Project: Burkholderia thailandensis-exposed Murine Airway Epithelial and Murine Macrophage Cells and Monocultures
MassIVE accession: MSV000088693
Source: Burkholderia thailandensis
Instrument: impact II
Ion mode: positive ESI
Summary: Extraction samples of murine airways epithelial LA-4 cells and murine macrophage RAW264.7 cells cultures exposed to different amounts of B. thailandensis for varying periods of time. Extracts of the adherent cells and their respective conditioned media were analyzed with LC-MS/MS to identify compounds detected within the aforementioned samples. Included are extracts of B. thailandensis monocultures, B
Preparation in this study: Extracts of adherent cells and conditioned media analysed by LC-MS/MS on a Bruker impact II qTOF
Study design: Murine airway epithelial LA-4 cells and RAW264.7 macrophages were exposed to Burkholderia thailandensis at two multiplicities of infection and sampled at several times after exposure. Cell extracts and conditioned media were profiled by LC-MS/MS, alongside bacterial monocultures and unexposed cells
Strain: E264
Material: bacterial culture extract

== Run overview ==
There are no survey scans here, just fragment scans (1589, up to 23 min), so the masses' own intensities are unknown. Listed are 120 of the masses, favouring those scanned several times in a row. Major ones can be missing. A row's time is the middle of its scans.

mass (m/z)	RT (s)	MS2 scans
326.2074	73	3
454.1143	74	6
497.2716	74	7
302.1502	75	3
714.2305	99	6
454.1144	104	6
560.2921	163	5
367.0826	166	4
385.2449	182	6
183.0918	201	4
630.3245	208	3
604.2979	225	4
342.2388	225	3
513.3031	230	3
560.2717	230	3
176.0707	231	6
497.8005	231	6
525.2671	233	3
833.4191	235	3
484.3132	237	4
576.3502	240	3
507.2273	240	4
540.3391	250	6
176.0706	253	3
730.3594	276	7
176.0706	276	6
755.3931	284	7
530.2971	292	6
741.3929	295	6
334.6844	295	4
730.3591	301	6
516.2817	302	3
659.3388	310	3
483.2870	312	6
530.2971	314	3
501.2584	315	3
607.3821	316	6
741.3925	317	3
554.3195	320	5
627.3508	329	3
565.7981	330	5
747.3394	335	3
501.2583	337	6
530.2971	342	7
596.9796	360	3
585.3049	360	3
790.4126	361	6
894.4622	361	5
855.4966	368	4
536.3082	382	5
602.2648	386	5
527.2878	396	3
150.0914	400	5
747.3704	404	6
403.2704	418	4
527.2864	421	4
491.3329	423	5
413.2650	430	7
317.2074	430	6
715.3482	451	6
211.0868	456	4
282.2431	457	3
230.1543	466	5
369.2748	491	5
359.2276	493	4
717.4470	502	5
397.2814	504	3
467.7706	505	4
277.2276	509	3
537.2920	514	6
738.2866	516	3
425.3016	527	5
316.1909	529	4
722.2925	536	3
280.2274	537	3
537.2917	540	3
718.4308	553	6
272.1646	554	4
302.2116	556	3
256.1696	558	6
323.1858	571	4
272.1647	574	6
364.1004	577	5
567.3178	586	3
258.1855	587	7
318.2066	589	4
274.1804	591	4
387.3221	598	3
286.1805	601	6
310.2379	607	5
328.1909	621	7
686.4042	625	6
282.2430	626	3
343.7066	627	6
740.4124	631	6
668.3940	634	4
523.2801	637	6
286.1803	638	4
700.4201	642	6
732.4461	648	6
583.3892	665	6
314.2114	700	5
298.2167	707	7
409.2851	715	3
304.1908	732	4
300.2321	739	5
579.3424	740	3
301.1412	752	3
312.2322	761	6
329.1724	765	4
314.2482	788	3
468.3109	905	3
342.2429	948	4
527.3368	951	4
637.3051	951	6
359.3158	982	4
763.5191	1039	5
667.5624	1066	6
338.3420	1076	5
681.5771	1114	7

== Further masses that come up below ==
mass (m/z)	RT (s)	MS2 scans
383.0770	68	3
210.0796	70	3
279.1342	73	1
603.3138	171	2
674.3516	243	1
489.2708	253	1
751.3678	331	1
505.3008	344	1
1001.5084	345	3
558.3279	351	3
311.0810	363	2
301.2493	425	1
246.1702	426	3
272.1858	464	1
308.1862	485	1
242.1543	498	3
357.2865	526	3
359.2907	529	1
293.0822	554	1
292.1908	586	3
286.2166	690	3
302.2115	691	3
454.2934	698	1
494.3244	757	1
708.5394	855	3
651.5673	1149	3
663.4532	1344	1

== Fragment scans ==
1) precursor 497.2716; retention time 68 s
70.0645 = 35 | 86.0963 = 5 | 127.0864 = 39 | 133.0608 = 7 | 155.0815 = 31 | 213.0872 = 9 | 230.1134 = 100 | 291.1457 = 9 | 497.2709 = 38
Tentatively CCC(C)C(NC(=O)C1CCCN1C(=O)CN)C(=O)N1CCCC1C(=O)NC(CC(N)=O)C(=O)O or a related isomer (C22H36N6O7, [M+H]+). Class: Polypeptides.
Fragment ions: 497.2709: precursor | 291.1457: C14H19N4O3+ | 230.1134: C9H16N3O4+ | 213.0872: C9H13N2O4+ | 155.0815: C7H11N2O2+ | 133.0608: C4H9N2O3+ | 127.0864: C6H11N2O+ | 86.0963: C5H12N+ | 70.0645: C4H8N+
Candidates for C22H36N6O7 [M+H]+, with the chance of each: CCC(C)C(NC(=O)C1CCCN1C(=O)CN)C(=O)N1CCCC1C(=O)NC(CC(N)=O)C(=O)O, p=20% | CC(C)CC(NC(=O)C1CCCN1C(=O)CN)C(=O)N1CCCC1C(=O)NC(CC(N)=O)C(=O)O (in silico), p=6% | none of these, p=74%

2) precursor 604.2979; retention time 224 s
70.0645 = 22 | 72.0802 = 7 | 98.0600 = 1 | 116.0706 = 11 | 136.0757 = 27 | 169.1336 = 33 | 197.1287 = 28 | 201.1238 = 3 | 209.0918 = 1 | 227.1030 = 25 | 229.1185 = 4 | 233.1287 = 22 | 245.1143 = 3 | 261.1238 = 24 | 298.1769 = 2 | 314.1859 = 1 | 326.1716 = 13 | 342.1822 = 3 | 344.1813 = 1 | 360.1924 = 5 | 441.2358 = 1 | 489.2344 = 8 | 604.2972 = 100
Likely beta-casochemotide-1, CC(C)C(NC(=O)C1CCCN1C(=O)C(N)Cc1ccc(O)cc1)C(=O)NC(CCC(=O)O)C(=O)N1CCCC1C(=O)O or a close isomer (C29H41N5O9, [M+H]+). Class: Polypeptides.
Fragment ions: 604.2972: precursor | 489.2344: C24H33N4O7+ | 360.1924: C19H26N3O4+ | 344.1813: C15H26N3O6+ | 326.1716: C15H24N3O5+ | 314.1859: C18H24N3O2+ | 298.1769: C14H24N3O4+ | 261.1238: C14H17N2O3+ | 233.1287: C13H17N2O2+ | 229.1185: C10H17N2O4+ | 227.1030: C10H15N2O4+ | 201.1238: C9H17N2O3+ | 197.1287: C10H17N2O2+ | 169.1336: C9H17N2O+ | 136.0757: C8H10NO+ | 116.0706: C5H10NO2+ | 72.0802: C4H10N+ | 70.0645: C4H8N+

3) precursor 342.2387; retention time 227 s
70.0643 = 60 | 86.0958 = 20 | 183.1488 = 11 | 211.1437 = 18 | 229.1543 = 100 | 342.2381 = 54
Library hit: diprotin A; C17H31N3O4; [M+H]+; CCC(C)C(N)C(=O)N1CCCC1C(=O)NC(C(=O)O)C(C)CC. Regioisomers cannot be ruled out by MS2. Class: Carboxylic acids and derivatives.
Fragment ions: 342.2381: precursor | 229.1543: C11H21N2O3+ | 211.1437: C11H19N2O2+ | 183.1488: C10H19N2O+ | 86.0958: C5H12N+ | 70.0643: C4H8N+

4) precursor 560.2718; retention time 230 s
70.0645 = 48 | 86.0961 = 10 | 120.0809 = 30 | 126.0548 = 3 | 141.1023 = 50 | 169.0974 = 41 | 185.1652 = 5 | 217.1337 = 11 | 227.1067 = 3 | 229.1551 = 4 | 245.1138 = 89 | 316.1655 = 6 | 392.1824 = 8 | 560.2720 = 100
Likely CC(N)C(=O)N1CCCC1C(=O)NC(Cc1ccccc1)C(=O)N1CCCC1C(=O)NC(CCC(=O)O)C(=O)O or a close isomer (C27H37N5O8, [M+H]+). Class: Polypeptides.
Fragment ions: 560.2720: precursor | 392.1824: C19H26N3O6+ | 316.1655: C17H22N3O3+ | 245.1138: C10H17N2O5+ | 229.1551: C11H21N2O3+ | 217.1337: C13H17N2O+ | 185.1652: C10H21N2O+ | 169.0974: C8H13N2O2+ | 141.1023: C7H13N2O+ | 120.0809: C8H10N+ | 86.0961: C5H12N+ | 70.0645: C4H8N+

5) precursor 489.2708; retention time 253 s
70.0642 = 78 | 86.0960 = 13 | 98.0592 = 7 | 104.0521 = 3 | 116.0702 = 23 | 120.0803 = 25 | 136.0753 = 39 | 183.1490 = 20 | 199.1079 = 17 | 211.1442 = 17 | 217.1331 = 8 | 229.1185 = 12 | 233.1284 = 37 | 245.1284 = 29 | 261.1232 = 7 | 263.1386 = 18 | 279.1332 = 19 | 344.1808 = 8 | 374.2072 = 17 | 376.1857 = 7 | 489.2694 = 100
Tentatively CC(C)CC(N)C(=O)N1CCCC1C(=O)NC(Cc1ccc(O)cc1)C(=O)N1CCCC1C(=O)O or a related isomer (C25H36N4O6, [M+H]+). Class: Polypeptides.
Fragment ions: 489.2694: precursor | 376.1857: C19H26N3O5+ | 374.2072: C20H28N3O4+ | 344.1808: C15H26N3O6+ | 279.1332: C14H19N2O4+ | 263.1386: C14H19N2O3+ | 261.1232: C14H17N2O3+ | 245.1284: C14H17N2O2+ | 233.1284: C13H17N2O2+ | 229.1185: C10H17N2O4+ | 217.1331: C13H17N2O+ | 211.1442: C11H19N2O2+ | 199.1079: C9H15N2O3+ | 183.1490: C10H19N2O+ | 136.0753: C8H10NO+ | 120.0803: C8H10N+ | 116.0702: C5H10NO2+ | 98.0592: C5H8NO+ | 86.0960: C5H12N+ | 70.0642: C4H8N+
Candidates for C25H36N4O6 [M+H]+, with the chance of each: CC(C)CC(N)C(=O)N1CCCC1C(=O)NC(Cc1ccc(O)cc1)C(=O)N1CCCC1C(=O)O, p=11% | none of these, p=89%

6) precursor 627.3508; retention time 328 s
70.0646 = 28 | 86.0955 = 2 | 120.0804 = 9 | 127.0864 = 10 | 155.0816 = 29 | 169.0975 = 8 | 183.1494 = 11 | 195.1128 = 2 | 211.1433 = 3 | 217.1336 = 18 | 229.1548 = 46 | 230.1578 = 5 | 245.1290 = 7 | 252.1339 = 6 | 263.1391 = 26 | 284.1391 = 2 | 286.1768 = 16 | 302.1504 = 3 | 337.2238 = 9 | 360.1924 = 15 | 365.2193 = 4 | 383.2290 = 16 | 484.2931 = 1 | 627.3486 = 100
Likely Isoleucine, L-prolyl-phenylalanyl-prolylglycyl-prolyl-, CCC(C)C(NC(=O)C1CCCN1C(=O)CNC(=O)C1CCCN1C(=O)C(Cc1ccccc1)NC(=O)C1CCCN1)C(=O)O or a close isomer (C32H46N6O7, [M+H]+).
Fragment ions: 627.3486: precursor | 383.2290: C18H31N4O5+ | 360.1924: C19H26N3O4+ | 337.2238: C17H29N4O3+ | 302.1504: C16H20N3O3+ | 286.1768: C13H24N3O4+ | 263.1391: C14H19N2O3+ | 252.1339: C12H18N3O3+ | 245.1290: C14H17N2O2+ | 229.1548: C11H21N2O3+ | 217.1336: C13H17N2O+ | 211.1433: C11H19N2O2+ | 195.1128: C10H15N2O2+ | 183.1494: C10H19N2O+ | 169.0975: C8H13N2O2+ | 155.0816: C7H11N2O2+ | 127.0864: C6H11N2O+ | 120.0804: C8H10N+ | 86.0955: C5H12N+ | 70.0646: C4H8N+

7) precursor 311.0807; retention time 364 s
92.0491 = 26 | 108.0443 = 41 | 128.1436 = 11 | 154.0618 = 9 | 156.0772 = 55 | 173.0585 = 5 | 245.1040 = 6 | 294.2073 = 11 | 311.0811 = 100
Tentative: Sulfadimethoxine (C12H14N4O4S, [M+H]+), COc1cc(NS(=O)(=O)c2ccc(N)cc2)nc(OC)n1, or a close isomer. (Benzenoids / Benzene and substituted derivatives).
Fragment ions: 311.0811: precursor | 245.1040: C12H13N4O2+ | 156.0772: C6H10N3O2+ | 154.0618: C6H8N3O2+ | 108.0443: C6H6NO+ | 92.0491: C6H6N+

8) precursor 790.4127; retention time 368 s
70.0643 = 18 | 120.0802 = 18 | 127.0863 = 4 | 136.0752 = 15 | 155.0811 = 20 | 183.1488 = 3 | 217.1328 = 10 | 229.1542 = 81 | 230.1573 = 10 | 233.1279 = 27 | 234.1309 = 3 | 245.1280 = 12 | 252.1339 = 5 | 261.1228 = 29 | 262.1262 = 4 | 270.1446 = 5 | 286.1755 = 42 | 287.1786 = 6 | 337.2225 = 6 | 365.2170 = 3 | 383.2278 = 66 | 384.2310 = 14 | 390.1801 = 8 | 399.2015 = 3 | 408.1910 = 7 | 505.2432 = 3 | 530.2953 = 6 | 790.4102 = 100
Likely CCC(C)C(NC(=O)C1CCCN1C(=O)CNC(=O)C1CCCN1C(=O)C(Cc1ccccc1)NC(=O)C1CCCN1C(=O)C(N)Cc1ccc(O)cc1)C(=O)O or a close isomer (C41H55N7O9, [M+H]+).
Fragment ions: 790.4102: precursor | 408.1910: C23H26N3O4+ | 286.1755: C13H24N3O4+ | 270.1446: C12H20N3O4+ | 261.1228: C14H17N2O3+ | 252.1339: C12H18N3O3+ | 245.1280: C14H17N2O2+ | 233.1279: C13H17N2O2+ | 229.1542: C11H21N2O3+ | 217.1328: C13H17N2O+ | 155.0811: C7H11N2O2+ | 136.0752: C8H10NO+ | 127.0863: C6H11N2O+ | 120.0802: C8H10N+ | 70.0643: C4H8N+

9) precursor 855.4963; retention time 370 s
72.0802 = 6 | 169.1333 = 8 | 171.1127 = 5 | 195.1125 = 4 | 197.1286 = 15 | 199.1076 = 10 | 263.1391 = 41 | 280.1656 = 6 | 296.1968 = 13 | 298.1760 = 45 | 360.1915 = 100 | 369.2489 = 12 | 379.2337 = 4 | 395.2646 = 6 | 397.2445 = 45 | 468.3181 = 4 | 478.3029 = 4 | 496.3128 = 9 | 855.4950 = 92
Tentatively CC(C)C(NC(=O)C(NC(=O)C1CCCN1C(=O)C(N)C(C)O)C(C)C)C(=O)NC(C(=O)N1CCCC1C(=O)N1CCCC1C(=O)NC(Cc1ccccc1)C(=O)O)C(C)C or a related isomer (C43H66N8O10, [M+H]+). Class: Polypeptides.
Fragment ions: 855.4950: precursor | 360.1915: C19H26N3O4+ | 298.1760: C14H24N3O4+ | 296.1968: C15H26N3O3+ | 280.1656: C14H22N3O3+ | 263.1391: C14H19N2O3+ | 199.1076: C9H15N2O3+ | 197.1286: C10H17N2O2+ | 195.1125: C10H15N2O2+ | 171.1127: C8H15N2O2+ | 169.1333: C9H17N2O+ | 72.0802: C4H10N+

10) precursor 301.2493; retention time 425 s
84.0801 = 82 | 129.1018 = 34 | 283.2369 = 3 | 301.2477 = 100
[M+H]+ of C16H32N2O3; best candidate, uncertain: Lys-C10:0, CCCCCCCCCC(=O)NC(CCCCN)C(=O)O. Class: Carboxylic acids and derivatives.
Fragment ions: 301.2477: precursor | 129.1018: C6H13N2O+ | 84.0801: C5H10N+
Candidates for C16H32N2O3 [M+H]+, with the chance of each: Lys-C10:0, CCCCCCCCCC(=O)NC(CCCCN)C(=O)O, p=54% | none of these, p=46%

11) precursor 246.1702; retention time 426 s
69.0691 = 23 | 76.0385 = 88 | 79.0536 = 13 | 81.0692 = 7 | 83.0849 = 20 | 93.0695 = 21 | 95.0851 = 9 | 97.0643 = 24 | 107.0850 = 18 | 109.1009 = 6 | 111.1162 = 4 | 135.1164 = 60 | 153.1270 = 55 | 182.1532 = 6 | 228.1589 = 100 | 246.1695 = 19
C12H23NO4, seen as [M+H]+. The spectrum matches 3-hydroxydecanoyl glycine, CCCCCCCC(O)CC(=O)NCC(=O)O (MSI level 2).
Fragment ions: 246.1695: precursor | 228.1589: C12H22NO3+ | 182.1532: C11H20NO+ | 153.1270: C10H17O+ | 135.1164: C10H15+ | 111.1162: C8H15+ | 109.1009: C8H13+ | 107.0850: C8H11+ | 97.0643: C6H9O+ | 95.0851: C7H11+ | 93.0695: C7H9+ | 83.0849: C6H11+ | 81.0692: C6H9+ | 79.0536: C6H7+ | 76.0385: C2H6NO2+ | 69.0691: C5H9+

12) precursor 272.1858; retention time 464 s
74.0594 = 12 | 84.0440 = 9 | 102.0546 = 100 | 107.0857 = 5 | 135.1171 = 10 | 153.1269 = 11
Likely 3-hydroxy-C10-homoserine lactone, CCCCCCCC(O)CC(=O)NC1CCOC1=O or a close isomer (C14H25NO4, [M+H]+). Class: Carboxylic acids and derivatives.
Fragment ions: 153.1269: C10H17O+ | 135.1171: C10H15+ | 107.0857: C8H11+ | 102.0546: C4H8NO2+ | 84.0440: C4H6NO+ | 74.0594: C3H8NO+
Candidates for C14H25NO4 [M+H]+, with the chance of each: 3-hydroxy-C10-homoserine lactone, CCCCCCCC(O)CC(=O)NC1CCOC1=O, p=48% | CCCCCCC(O)CCC(=O)NC1CCOC1=O (in silico), p=7% | none of these, p=45%

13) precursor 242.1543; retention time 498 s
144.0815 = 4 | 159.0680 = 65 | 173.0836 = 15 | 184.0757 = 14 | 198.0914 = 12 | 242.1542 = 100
[M+H]+ of C16H19NO. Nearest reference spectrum 2-(hept-2-en-1-yl)quinolin-4(1H)-one, CCCCC=CCc1cc(=O)c2ccccc2[nH]1; the fit is partial, so an isomer is as likely. (Quinolines and derivatives).
Fragment ions: 242.1542: precursor | 198.0914: C13H12NO+ | 184.0757: C12H10NO+ | 173.0836: C11H11NO+• | 159.0680: C10H9NO+• | 144.0815: C10H10N+

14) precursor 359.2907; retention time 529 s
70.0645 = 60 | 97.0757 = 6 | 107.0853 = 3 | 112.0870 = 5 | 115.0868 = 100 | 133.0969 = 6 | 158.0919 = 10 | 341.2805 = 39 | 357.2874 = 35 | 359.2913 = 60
Likely 3-hydroxytetradecanoyl ornithine, CCCCCCCCCCCC(O)CC(=O)NC(CCCN)C(=O)O or a close isomer (C19H38N2O4, [M+H]+). Class: Carboxylic acids and derivatives.
Fragment ions: 341.2805: C19H37N2O3+ | 133.0969: C5H13N2O2+ | 115.0868: C5H11N2O+ | 97.0757: C5H9N2+ | 70.0645: C4H8N+

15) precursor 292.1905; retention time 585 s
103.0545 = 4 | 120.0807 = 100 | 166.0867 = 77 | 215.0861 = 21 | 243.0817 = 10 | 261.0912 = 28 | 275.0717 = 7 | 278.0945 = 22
[M+H]+ of C17H25NO3; best candidate, uncertain: Phe-C8:0, CCCCCCCC(=O)NC(Cc1ccccc1)C(=O)O. Class: Carboxylic acids and derivatives.
Fragment ions: 166.0867: C9H12NO2+ | 120.0807: C8H10N+ | 103.0545: C8H7+
Candidates for C17H25NO3 [M+H]+, with the chance of each: Phe-C8:0, CCCCCCCC(=O)NC(Cc1ccccc1)C(=O)O, p=67% | none of these, p=33%

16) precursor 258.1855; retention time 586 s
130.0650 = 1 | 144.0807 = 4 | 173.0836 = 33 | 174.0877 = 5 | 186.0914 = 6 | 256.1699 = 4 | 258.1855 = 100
Putatively HMHQ (C17H23NO, [M+H]+): CCCCCCCc1nc2ccccc2c(O)c1C.
Fragment ions: 258.1855: precursor | 186.0914: C12H12NO+ (piece *CCc1nc2ccccc2c(O)c1C) | 173.0836: C11H11NO+• | 144.0807: C10H10N+ | 130.0650: C9H8N+

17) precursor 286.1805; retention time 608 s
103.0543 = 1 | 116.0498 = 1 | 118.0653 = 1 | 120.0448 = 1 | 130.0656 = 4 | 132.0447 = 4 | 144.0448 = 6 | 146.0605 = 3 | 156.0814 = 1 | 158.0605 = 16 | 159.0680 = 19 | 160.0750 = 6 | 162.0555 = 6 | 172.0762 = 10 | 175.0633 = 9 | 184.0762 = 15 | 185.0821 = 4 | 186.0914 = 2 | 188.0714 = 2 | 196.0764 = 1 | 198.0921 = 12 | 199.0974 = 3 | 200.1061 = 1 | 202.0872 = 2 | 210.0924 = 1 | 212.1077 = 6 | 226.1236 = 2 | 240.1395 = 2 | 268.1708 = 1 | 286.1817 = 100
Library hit: CCCCCC=CCc1c(C)c(O)c2ccccc2[n+]1[O-]; C18H23NO2; [M+H]+.
Fragment ions: 286.1817: precursor | 212.1077: C14H14NO+ | 202.0872: C12H12NO2+ | 200.1061: C13H14NO+ | 198.0921: C13H12NO+ | 188.0714: C11H10NO2+ (piece *Cc1c(C)c(O)c2ccccc2[n+]1[O-]) | 186.0914: C12H12NO+ | 184.0762: C12H10NO+ | 175.0633: C10H9NO2+• | 172.0762: C11H10NO+ | 162.0555: C9H8NO2+ | 160.0750: C10H10NO+ | 159.0680: C10H9NO+• | 158.0605: C10H8NO+ | 156.0814: C11H10N+ | 146.0605: C9H8NO+ | 144.0448: C9H6NO+ | 132.0447: C8H6NO+ | 130.0656: C9H8N+ | 120.0448: C7H6NO+ | 118.0653: C8H8N+ | 116.0498: C8H6N+ | 103.0543: C8H7+

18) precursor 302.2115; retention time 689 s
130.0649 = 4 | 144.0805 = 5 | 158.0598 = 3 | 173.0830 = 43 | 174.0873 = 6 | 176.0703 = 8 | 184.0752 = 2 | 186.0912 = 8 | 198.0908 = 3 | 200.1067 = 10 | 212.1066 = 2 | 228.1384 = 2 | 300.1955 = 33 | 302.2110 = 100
Level 2: C19H27NO2 | [M+H]+ | CCCCCCCCCc1c(C)c(O)c2ccccc2[n+]1[O-].
Fragment ions: 302.2110: precursor | 228.1384: C15H18NO+ | 200.1067: C13H14NO+ | 186.0912: C12H12NO+ | 176.0703: C10H10NO2+ (piece *c1c(C)c(O)c2ccccc2[n+]1[O-]) | 173.0830: C11H11NO+• | 158.0598: C10H8NO+ | 144.0805: C10H10N+ | 130.0649: C9H8N+

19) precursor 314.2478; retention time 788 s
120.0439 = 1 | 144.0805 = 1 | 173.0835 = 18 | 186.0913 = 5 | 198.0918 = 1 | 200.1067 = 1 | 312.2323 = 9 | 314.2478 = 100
Tentatively 3-methyl-2-undecyl-1H-quinolin-4-one, CCCCCCCCCCCc1[nH]c2ccccc2c(=O)c1C or a related isomer (C21H31NO, [M+H]+).
Fragment ions: 314.2478: precursor | 200.1067: C13H14NO+ | 186.0913: C12H12NO+ | 173.0835: C11H11NO+• | 144.0805: C10H10N+ | 120.0439: C7H6NO+

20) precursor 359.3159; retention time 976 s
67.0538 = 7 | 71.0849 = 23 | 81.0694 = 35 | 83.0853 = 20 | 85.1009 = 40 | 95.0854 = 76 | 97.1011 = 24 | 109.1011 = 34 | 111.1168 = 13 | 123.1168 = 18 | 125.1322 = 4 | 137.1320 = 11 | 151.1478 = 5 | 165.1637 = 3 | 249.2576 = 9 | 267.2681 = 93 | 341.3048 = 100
Tentative: MG 18:0 (C21H42O4, [M+H]+). Branching and the place of the chain on the backbone are not determined. Belongs to monoacylglycerol.
Fragment ions: 341.3048: C21H41O3+ | 267.2681: C18H35O+ | 249.2576: C18H33+ | 165.1637: C12H21+ | 151.1478: C11H19+ | 137.1320: C10H17+ | 125.1322: C9H17+ | 123.1168: C9H15+ | 111.1168: C8H15+ | 109.1011: C8H13+ | 97.1011: C7H13+ | 95.0854: C7H11+ | 85.1009: C6H13+ | 83.0853: C6H11+ | 81.0694: C6H9+ | 71.0849: C5H11+ | 67.0538: C5H7+

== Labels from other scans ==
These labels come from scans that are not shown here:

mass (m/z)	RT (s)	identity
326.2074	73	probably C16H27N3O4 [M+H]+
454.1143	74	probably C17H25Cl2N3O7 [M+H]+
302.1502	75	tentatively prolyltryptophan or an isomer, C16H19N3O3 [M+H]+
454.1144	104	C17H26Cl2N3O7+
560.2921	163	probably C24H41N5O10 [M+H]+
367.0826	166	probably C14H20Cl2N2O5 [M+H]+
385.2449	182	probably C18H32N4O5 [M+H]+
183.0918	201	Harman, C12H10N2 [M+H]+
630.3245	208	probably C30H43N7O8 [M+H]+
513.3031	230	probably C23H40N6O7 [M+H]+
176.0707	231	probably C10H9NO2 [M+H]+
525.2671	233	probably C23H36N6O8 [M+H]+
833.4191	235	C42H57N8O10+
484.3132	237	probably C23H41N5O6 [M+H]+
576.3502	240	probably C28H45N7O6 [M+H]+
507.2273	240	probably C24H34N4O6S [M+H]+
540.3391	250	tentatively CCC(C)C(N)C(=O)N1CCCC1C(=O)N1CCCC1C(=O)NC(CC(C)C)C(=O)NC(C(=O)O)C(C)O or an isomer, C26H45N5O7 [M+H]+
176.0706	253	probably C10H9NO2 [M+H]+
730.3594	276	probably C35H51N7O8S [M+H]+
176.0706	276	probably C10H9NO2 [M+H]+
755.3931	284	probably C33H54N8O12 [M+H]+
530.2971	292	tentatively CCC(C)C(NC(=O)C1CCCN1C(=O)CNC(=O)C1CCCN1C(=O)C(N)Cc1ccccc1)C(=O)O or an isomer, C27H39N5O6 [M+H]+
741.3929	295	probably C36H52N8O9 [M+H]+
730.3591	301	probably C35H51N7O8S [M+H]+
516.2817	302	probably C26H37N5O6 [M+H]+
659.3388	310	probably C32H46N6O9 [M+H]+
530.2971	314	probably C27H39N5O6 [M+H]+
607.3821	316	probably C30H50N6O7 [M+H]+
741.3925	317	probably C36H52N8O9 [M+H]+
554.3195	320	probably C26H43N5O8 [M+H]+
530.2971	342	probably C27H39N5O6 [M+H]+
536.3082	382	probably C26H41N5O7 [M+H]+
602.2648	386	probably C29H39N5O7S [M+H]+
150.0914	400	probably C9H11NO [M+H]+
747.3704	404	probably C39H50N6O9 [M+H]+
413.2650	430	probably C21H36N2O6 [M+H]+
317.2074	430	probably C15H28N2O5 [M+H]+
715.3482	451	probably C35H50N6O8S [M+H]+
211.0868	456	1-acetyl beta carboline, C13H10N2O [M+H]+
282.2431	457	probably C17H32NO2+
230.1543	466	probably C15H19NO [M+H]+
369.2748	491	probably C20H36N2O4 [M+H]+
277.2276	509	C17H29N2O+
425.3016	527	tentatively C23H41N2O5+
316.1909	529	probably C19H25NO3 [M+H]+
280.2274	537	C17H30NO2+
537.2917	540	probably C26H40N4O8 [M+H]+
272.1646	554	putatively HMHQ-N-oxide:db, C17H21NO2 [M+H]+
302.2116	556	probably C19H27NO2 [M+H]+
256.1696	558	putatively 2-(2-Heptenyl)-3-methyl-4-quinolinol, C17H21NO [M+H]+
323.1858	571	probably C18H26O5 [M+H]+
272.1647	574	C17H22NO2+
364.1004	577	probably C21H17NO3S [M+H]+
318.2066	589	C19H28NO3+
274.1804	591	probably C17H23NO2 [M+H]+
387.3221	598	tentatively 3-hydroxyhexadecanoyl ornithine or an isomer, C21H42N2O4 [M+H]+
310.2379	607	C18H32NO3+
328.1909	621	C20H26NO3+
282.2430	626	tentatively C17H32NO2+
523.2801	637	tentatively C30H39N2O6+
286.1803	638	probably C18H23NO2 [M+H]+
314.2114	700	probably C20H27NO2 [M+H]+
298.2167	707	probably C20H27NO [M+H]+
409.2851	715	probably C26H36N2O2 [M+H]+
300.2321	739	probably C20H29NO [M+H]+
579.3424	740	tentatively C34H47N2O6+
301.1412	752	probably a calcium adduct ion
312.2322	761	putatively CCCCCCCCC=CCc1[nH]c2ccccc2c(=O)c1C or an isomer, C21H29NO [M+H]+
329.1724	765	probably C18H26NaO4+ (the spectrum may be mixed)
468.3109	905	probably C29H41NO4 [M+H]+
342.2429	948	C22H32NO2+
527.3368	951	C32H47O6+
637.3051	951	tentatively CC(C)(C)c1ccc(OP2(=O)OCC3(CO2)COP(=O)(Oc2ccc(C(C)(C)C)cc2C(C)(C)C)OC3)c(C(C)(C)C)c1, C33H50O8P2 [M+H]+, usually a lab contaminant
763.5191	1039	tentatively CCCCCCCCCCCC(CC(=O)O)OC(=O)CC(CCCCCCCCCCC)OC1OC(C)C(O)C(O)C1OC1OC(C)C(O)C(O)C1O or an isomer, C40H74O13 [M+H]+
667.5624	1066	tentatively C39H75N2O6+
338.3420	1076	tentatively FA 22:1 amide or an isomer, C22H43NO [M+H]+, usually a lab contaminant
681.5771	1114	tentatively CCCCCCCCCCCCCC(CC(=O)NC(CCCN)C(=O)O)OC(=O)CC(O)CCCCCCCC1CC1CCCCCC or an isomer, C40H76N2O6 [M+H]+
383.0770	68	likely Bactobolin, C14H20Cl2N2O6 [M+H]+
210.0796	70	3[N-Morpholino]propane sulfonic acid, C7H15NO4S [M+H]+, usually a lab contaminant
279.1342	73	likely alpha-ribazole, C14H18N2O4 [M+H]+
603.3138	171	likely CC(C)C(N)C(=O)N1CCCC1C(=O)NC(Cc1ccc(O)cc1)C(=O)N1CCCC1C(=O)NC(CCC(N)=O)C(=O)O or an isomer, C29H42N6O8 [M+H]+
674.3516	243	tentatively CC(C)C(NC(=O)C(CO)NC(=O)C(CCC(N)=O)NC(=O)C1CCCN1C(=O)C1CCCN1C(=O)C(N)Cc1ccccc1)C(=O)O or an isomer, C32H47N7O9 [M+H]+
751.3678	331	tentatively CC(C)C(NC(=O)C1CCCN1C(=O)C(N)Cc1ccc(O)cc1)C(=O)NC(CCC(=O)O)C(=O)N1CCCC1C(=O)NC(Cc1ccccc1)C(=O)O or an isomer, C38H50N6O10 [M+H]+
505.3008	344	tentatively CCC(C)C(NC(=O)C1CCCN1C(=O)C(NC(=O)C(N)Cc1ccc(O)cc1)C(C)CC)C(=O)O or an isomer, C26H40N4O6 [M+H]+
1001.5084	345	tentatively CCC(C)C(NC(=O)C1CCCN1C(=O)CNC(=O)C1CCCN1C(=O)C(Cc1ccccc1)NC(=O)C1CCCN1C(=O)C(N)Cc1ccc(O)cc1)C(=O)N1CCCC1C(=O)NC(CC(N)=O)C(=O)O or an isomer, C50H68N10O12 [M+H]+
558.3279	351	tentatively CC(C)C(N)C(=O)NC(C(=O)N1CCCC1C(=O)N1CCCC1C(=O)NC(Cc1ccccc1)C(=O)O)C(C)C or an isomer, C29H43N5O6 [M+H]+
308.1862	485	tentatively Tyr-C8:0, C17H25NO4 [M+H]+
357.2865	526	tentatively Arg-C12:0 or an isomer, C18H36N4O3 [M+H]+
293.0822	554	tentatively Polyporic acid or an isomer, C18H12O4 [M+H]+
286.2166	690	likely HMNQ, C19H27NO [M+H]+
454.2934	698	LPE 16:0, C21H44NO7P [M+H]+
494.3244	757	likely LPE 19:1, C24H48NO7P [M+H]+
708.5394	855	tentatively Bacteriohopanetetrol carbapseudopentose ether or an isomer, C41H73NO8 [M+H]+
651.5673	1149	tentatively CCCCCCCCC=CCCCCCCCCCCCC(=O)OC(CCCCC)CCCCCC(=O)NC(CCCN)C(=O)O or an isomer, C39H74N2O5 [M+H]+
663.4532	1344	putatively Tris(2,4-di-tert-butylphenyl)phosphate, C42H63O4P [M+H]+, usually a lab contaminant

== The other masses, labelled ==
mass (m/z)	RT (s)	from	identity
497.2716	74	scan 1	tentatively CCC(C)C(NC(=O)C1CCCN1C(=O)CN)C(=O)N1CCCC1C(=O)NC(CC(N)=O)C(=O)O or an isomer, C22H36N6O7 [M+H]+
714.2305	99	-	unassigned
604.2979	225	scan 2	likely beta-casochemotide-1 or an isomer, C29H41N5O9 [M+H]+
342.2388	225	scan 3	putatively diprotin A or an isomer, C17H31N3O4 [M+H]+
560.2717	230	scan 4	likely CC(N)C(=O)N1CCCC1C(=O)NC(Cc1ccccc1)C(=O)N1CCCC1C(=O)NC(CCC(=O)O)C(=O)O or an isomer, C27H37N5O8 [M+H]+
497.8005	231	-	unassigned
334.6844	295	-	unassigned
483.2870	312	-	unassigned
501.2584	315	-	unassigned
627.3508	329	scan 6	likely Isoleucine, L-prolyl-phenylalanyl-prolylglycyl-prolyl- or an isomer, C32H46N6O7 [M+H]+
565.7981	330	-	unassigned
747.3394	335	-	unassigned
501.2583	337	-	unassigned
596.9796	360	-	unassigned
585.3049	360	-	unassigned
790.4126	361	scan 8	likely CCC(C)C(NC(=O)C1CCCN1C(=O)CNC(=O)C1CCCN1C(=O)C(Cc1ccccc1)NC(=O)C1CCCN1C(=O)C(N)Cc1ccc(O)cc1)C(=O)O or an isomer, C41H55N7O9 [M+H]+
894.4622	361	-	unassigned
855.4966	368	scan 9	tentatively CC(C)C(NC(=O)C(NC(=O)C1CCCN1C(=O)C(N)C(C)O)C(C)C)C(=O)NC(C(=O)N1CCCC1C(=O)N1CCCC1C(=O)NC(Cc1ccccc1)C(=O)O)C(C)C or an isomer, C43H66N8O10 [M+H]+
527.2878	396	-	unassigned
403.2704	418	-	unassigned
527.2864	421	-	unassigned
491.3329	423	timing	probably [2M+H]+ of the molecule that gives 246.1702 (putatively 3-hydroxydecanoyl glycine)
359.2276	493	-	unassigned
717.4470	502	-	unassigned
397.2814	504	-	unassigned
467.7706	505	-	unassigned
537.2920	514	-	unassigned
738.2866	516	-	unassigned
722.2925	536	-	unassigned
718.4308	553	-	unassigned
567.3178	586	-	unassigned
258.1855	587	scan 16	putatively HMHQ, C17H23NO [M+H]+
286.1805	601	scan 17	putatively CCCCCC=CCc1c(C)c(O)c2ccccc2[n+]1[O-], C18H23NO2 [M+H]+
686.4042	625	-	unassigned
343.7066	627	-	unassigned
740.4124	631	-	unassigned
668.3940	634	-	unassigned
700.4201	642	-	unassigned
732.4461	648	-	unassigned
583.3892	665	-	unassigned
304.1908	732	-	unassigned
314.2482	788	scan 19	tentatively 3-methyl-2-undecyl-1H-quinolin-4-one or an isomer, C21H31NO [M+H]+
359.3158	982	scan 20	tentatively MG 18:0 or an isomer, C21H42O4 [M+H]+
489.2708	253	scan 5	tentatively CC(C)CC(N)C(=O)N1CCCC1C(=O)NC(Cc1ccc(O)cc1)C(=O)N1CCCC1C(=O)O or an isomer, C25H36N4O6 [M+H]+
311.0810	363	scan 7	tentatively Sulfadimethoxine or an isomer, C12H14N4O4S [M+H]+, often an added standard
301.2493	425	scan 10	tentatively Lys-C10:0, C16H32N2O3 [M+H]+
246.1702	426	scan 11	putatively 3-hydroxydecanoyl glycine, C12H23NO4 [M+H]+
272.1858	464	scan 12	likely 3-hydroxy-C10-homoserine lactone or an isomer, C14H25NO4 [M+H]+
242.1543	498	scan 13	tentatively 2-(hept-2-en-1-yl)quinolin-4(1H)-one or an isomer, C16H19NO [M+H]+
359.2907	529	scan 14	likely 3-hydroxytetradecanoyl ornithine or an isomer, C19H38N2O4 [M+H]+
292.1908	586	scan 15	tentatively Phe-C8:0, C17H25NO3 [M+H]+
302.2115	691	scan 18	putatively CCCCCCCCCc1c(C)c(O)c2ccccc2[n+]1[O-], C19H27NO2 [M+H]+

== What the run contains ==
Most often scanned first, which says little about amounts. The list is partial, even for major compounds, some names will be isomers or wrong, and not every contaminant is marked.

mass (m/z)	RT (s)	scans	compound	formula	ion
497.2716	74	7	tentatively CCC(C)C(NC(=O)C1CCCN1C(=O)CN)C(=O)N1CCCC1C(=O)NC(CC(N)=O)C(=O)O or an isomer	C22H36N6O7	[M+H]+
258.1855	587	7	putatively HMHQ	C17H23NO	[M+H]+
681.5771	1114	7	tentatively CCCCCCCCCCCCCC(CC(=O)NC(CCCN)C(=O)O)OC(=O)CC(O)CCCCCCCC1CC1CCCCCC or an isomer	C40H76N2O6	[M+H]+
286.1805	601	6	putatively CCCCCC=CCc1c(C)c(O)c2ccccc2[n+]1[O-]	C18H23NO2	[M+H]+
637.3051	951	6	tentatively CC(C)(C)c1ccc(OP2(=O)OCC3(CO2)COP(=O)(Oc2ccc(C(C)(C)C)cc2C(C)(C)C)OC3)c(C(C)(C)C)c1, usually a lab contaminant	C33H50O8P2	[M+H]+
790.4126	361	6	likely CCC(C)C(NC(=O)C1CCCN1C(=O)CNC(=O)C1CCCN1C(=O)C(Cc1ccccc1)NC(=O)C1CCCN1C(=O)C(N)Cc1ccc(O)cc1)C(=O)O or an isomer	C41H55N7O9	[M+H]+
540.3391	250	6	tentatively CCC(C)C(N)C(=O)N1CCCC1C(=O)N1CCCC1C(=O)NC(CC(C)C)C(=O)NC(C(=O)O)C(C)O or an isomer	C26H45N5O7	[M+H]+
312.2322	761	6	putatively CCCCCCCCC=CCc1[nH]c2ccccc2c(=O)c1C or an isomer	C21H29NO	[M+H]+
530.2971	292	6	tentatively CCC(C)C(NC(=O)C1CCCN1C(=O)CNC(=O)C1CCCN1C(=O)C(N)Cc1ccccc1)C(=O)O or an isomer	C27H39N5O6	[M+H]+
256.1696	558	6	putatively 2-(2-Heptenyl)-3-methyl-4-quinolinol	C17H21NO	[M+H]+
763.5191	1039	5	tentatively CCCCCCCCCCCC(CC(=O)O)OC(=O)CC(CCCCCCCCCCC)OC1OC(C)C(O)C(O)C1OC1OC(C)C(O)C(O)C1O or an isomer	C40H74O13	[M+H]+
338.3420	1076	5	tentatively FA 22:1 amide or an isomer, usually a lab contaminant	C22H43NO	[M+H]+
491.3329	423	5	putatively 3-hydroxydecanoyl glycine	C12H23NO4	probably [2M+H]+
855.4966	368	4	tentatively CC(C)C(NC(=O)C(NC(=O)C1CCCN1C(=O)C(N)C(C)O)C(C)C)C(=O)NC(C(=O)N1CCCC1C(=O)N1CCCC1C(=O)NC(Cc1ccccc1)C(=O)O)C(C)C or an isomer	C43H66N8O10	[M+H]+
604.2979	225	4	likely beta-casochemotide-1 or an isomer	C29H41N5O9	[M+H]+
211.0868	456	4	1-acetyl beta carboline	C13H10N2O	[M+H]+
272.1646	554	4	putatively HMHQ-N-oxide:db	C17H21NO2	[M+H]+
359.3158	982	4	tentatively MG 18:0 or an isomer	C21H42O4	[M+H]+
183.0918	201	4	Harman	C12H10N2	[M+H]+
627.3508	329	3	likely Isoleucine, L-prolyl-phenylalanyl-prolylglycyl-prolyl- or an isomer	C32H46N6O7	[M+H]+
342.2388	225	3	putatively diprotin A or an isomer	C17H31N3O4	[M+H]+
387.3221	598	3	tentatively 3-hydroxyhexadecanoyl ornithine or an isomer	C21H42N2O4	[M+H]+
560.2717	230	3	likely CC(N)C(=O)N1CCCC1C(=O)NC(Cc1ccccc1)C(=O)N1CCCC1C(=O)NC(CCC(=O)O)C(=O)O or an isomer	C27H37N5O8	[M+H]+
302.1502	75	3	tentatively prolyltryptophan or an isomer	C16H19N3O3	[M+H]+
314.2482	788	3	tentatively 3-methyl-2-undecyl-1H-quinolin-4-one or an isomer	C21H31NO	[M+H]+
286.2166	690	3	likely HMNQ	C19H27NO	[M+H]+
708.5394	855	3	tentatively Bacteriohopanetetrol carbapseudopentose ether or an isomer	C41H73NO8	[M+H]+
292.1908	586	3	tentatively Phe-C8:0	C17H25NO3	[M+H]+
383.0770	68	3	likely Bactobolin	C14H20Cl2N2O6	[M+H]+
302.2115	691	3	putatively CCCCCCCCCc1c(C)c(O)c2ccccc2[n+]1[O-]	C19H27NO2	[M+H]+
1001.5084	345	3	tentatively CCC(C)C(NC(=O)C1CCCN1C(=O)CNC(=O)C1CCCN1C(=O)C(Cc1ccccc1)NC(=O)C1CCCN1C(=O)C(N)Cc1ccc(O)cc1)C(=O)N1CCCC1C(=O)NC(CC(N)=O)C(=O)O or an isomer	C50H68N10O12	[M+H]+
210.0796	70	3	3[N-Morpholino]propane sulfonic acid, usually a lab contaminant	C7H15NO4S	[M+H]+
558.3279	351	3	tentatively CC(C)C(N)C(=O)NC(C(=O)N1CCCC1C(=O)N1CCCC1C(=O)NC(Cc1ccccc1)C(=O)O)C(C)C or an isomer	C29H43N5O6	[M+H]+
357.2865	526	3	tentatively Arg-C12:0 or an isomer	C18H36N4O3	[M+H]+
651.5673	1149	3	tentatively CCCCCCCCC=CCCCCCCCCCCCC(=O)OC(CCCCC)CCCCCC(=O)NC(CCCN)C(=O)O or an isomer	C39H74N2O5	[M+H]+
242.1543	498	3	tentatively 2-(hept-2-en-1-yl)quinolin-4(1H)-one or an isomer	C16H19NO	[M+H]+
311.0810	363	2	tentatively Sulfadimethoxine or an isomer, often an added standard	C12H14N4O4S	[M+H]+
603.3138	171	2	likely CC(C)C(N)C(=O)N1CCCC1C(=O)NC(Cc1ccc(O)cc1)C(=O)N1CCCC1C(=O)NC(CCC(N)=O)C(=O)O or an isomer	C29H42N6O8	[M+H]+
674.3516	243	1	tentatively CC(C)C(NC(=O)C(CO)NC(=O)C(CCC(N)=O)NC(=O)C1CCCN1C(=O)C1CCCN1C(=O)C(N)Cc1ccccc1)C(=O)O or an isomer	C32H47N7O9	[M+H]+
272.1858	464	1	likely 3-hydroxy-C10-homoserine lactone or an isomer	C14H25NO4	[M+H]+
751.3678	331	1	tentatively CC(C)C(NC(=O)C1CCCN1C(=O)C(N)Cc1ccc(O)cc1)C(=O)NC(CCC(=O)O)C(=O)N1CCCC1C(=O)NC(Cc1ccccc1)C(=O)O or an isomer	C38H50N6O10	[M+H]+
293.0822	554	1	tentatively Polyporic acid or an isomer	C18H12O4	[M+H]+
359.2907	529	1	likely 3-hydroxytetradecanoyl ornithine or an isomer	C19H38N2O4	[M+H]+
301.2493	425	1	tentatively Lys-C10:0	C16H32N2O3	[M+H]+
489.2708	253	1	tentatively CC(C)CC(N)C(=O)N1CCCC1C(=O)NC(Cc1ccc(O)cc1)C(=O)N1CCCC1C(=O)O or an isomer	C25H36N4O6	[M+H]+
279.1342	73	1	likely alpha-ribazole	C14H18N2O4	[M+H]+
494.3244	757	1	likely LPE 19:1	C24H48NO7P	[M+H]+
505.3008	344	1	tentatively CCC(C)C(NC(=O)C1CCCN1C(=O)C(NC(=O)C(N)Cc1ccc(O)cc1)C(C)CC)C(=O)O or an isomer	C26H40N4O6	[M+H]+
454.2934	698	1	LPE 16:0	C21H44NO7P	[M+H]+
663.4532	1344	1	putatively Tris(2,4-di-tert-butylphenyl)phosphate, usually a lab contaminant	C42H63O4P	[M+H]+
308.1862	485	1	tentatively Tyr-C8:0	C17H25NO4	[M+H]+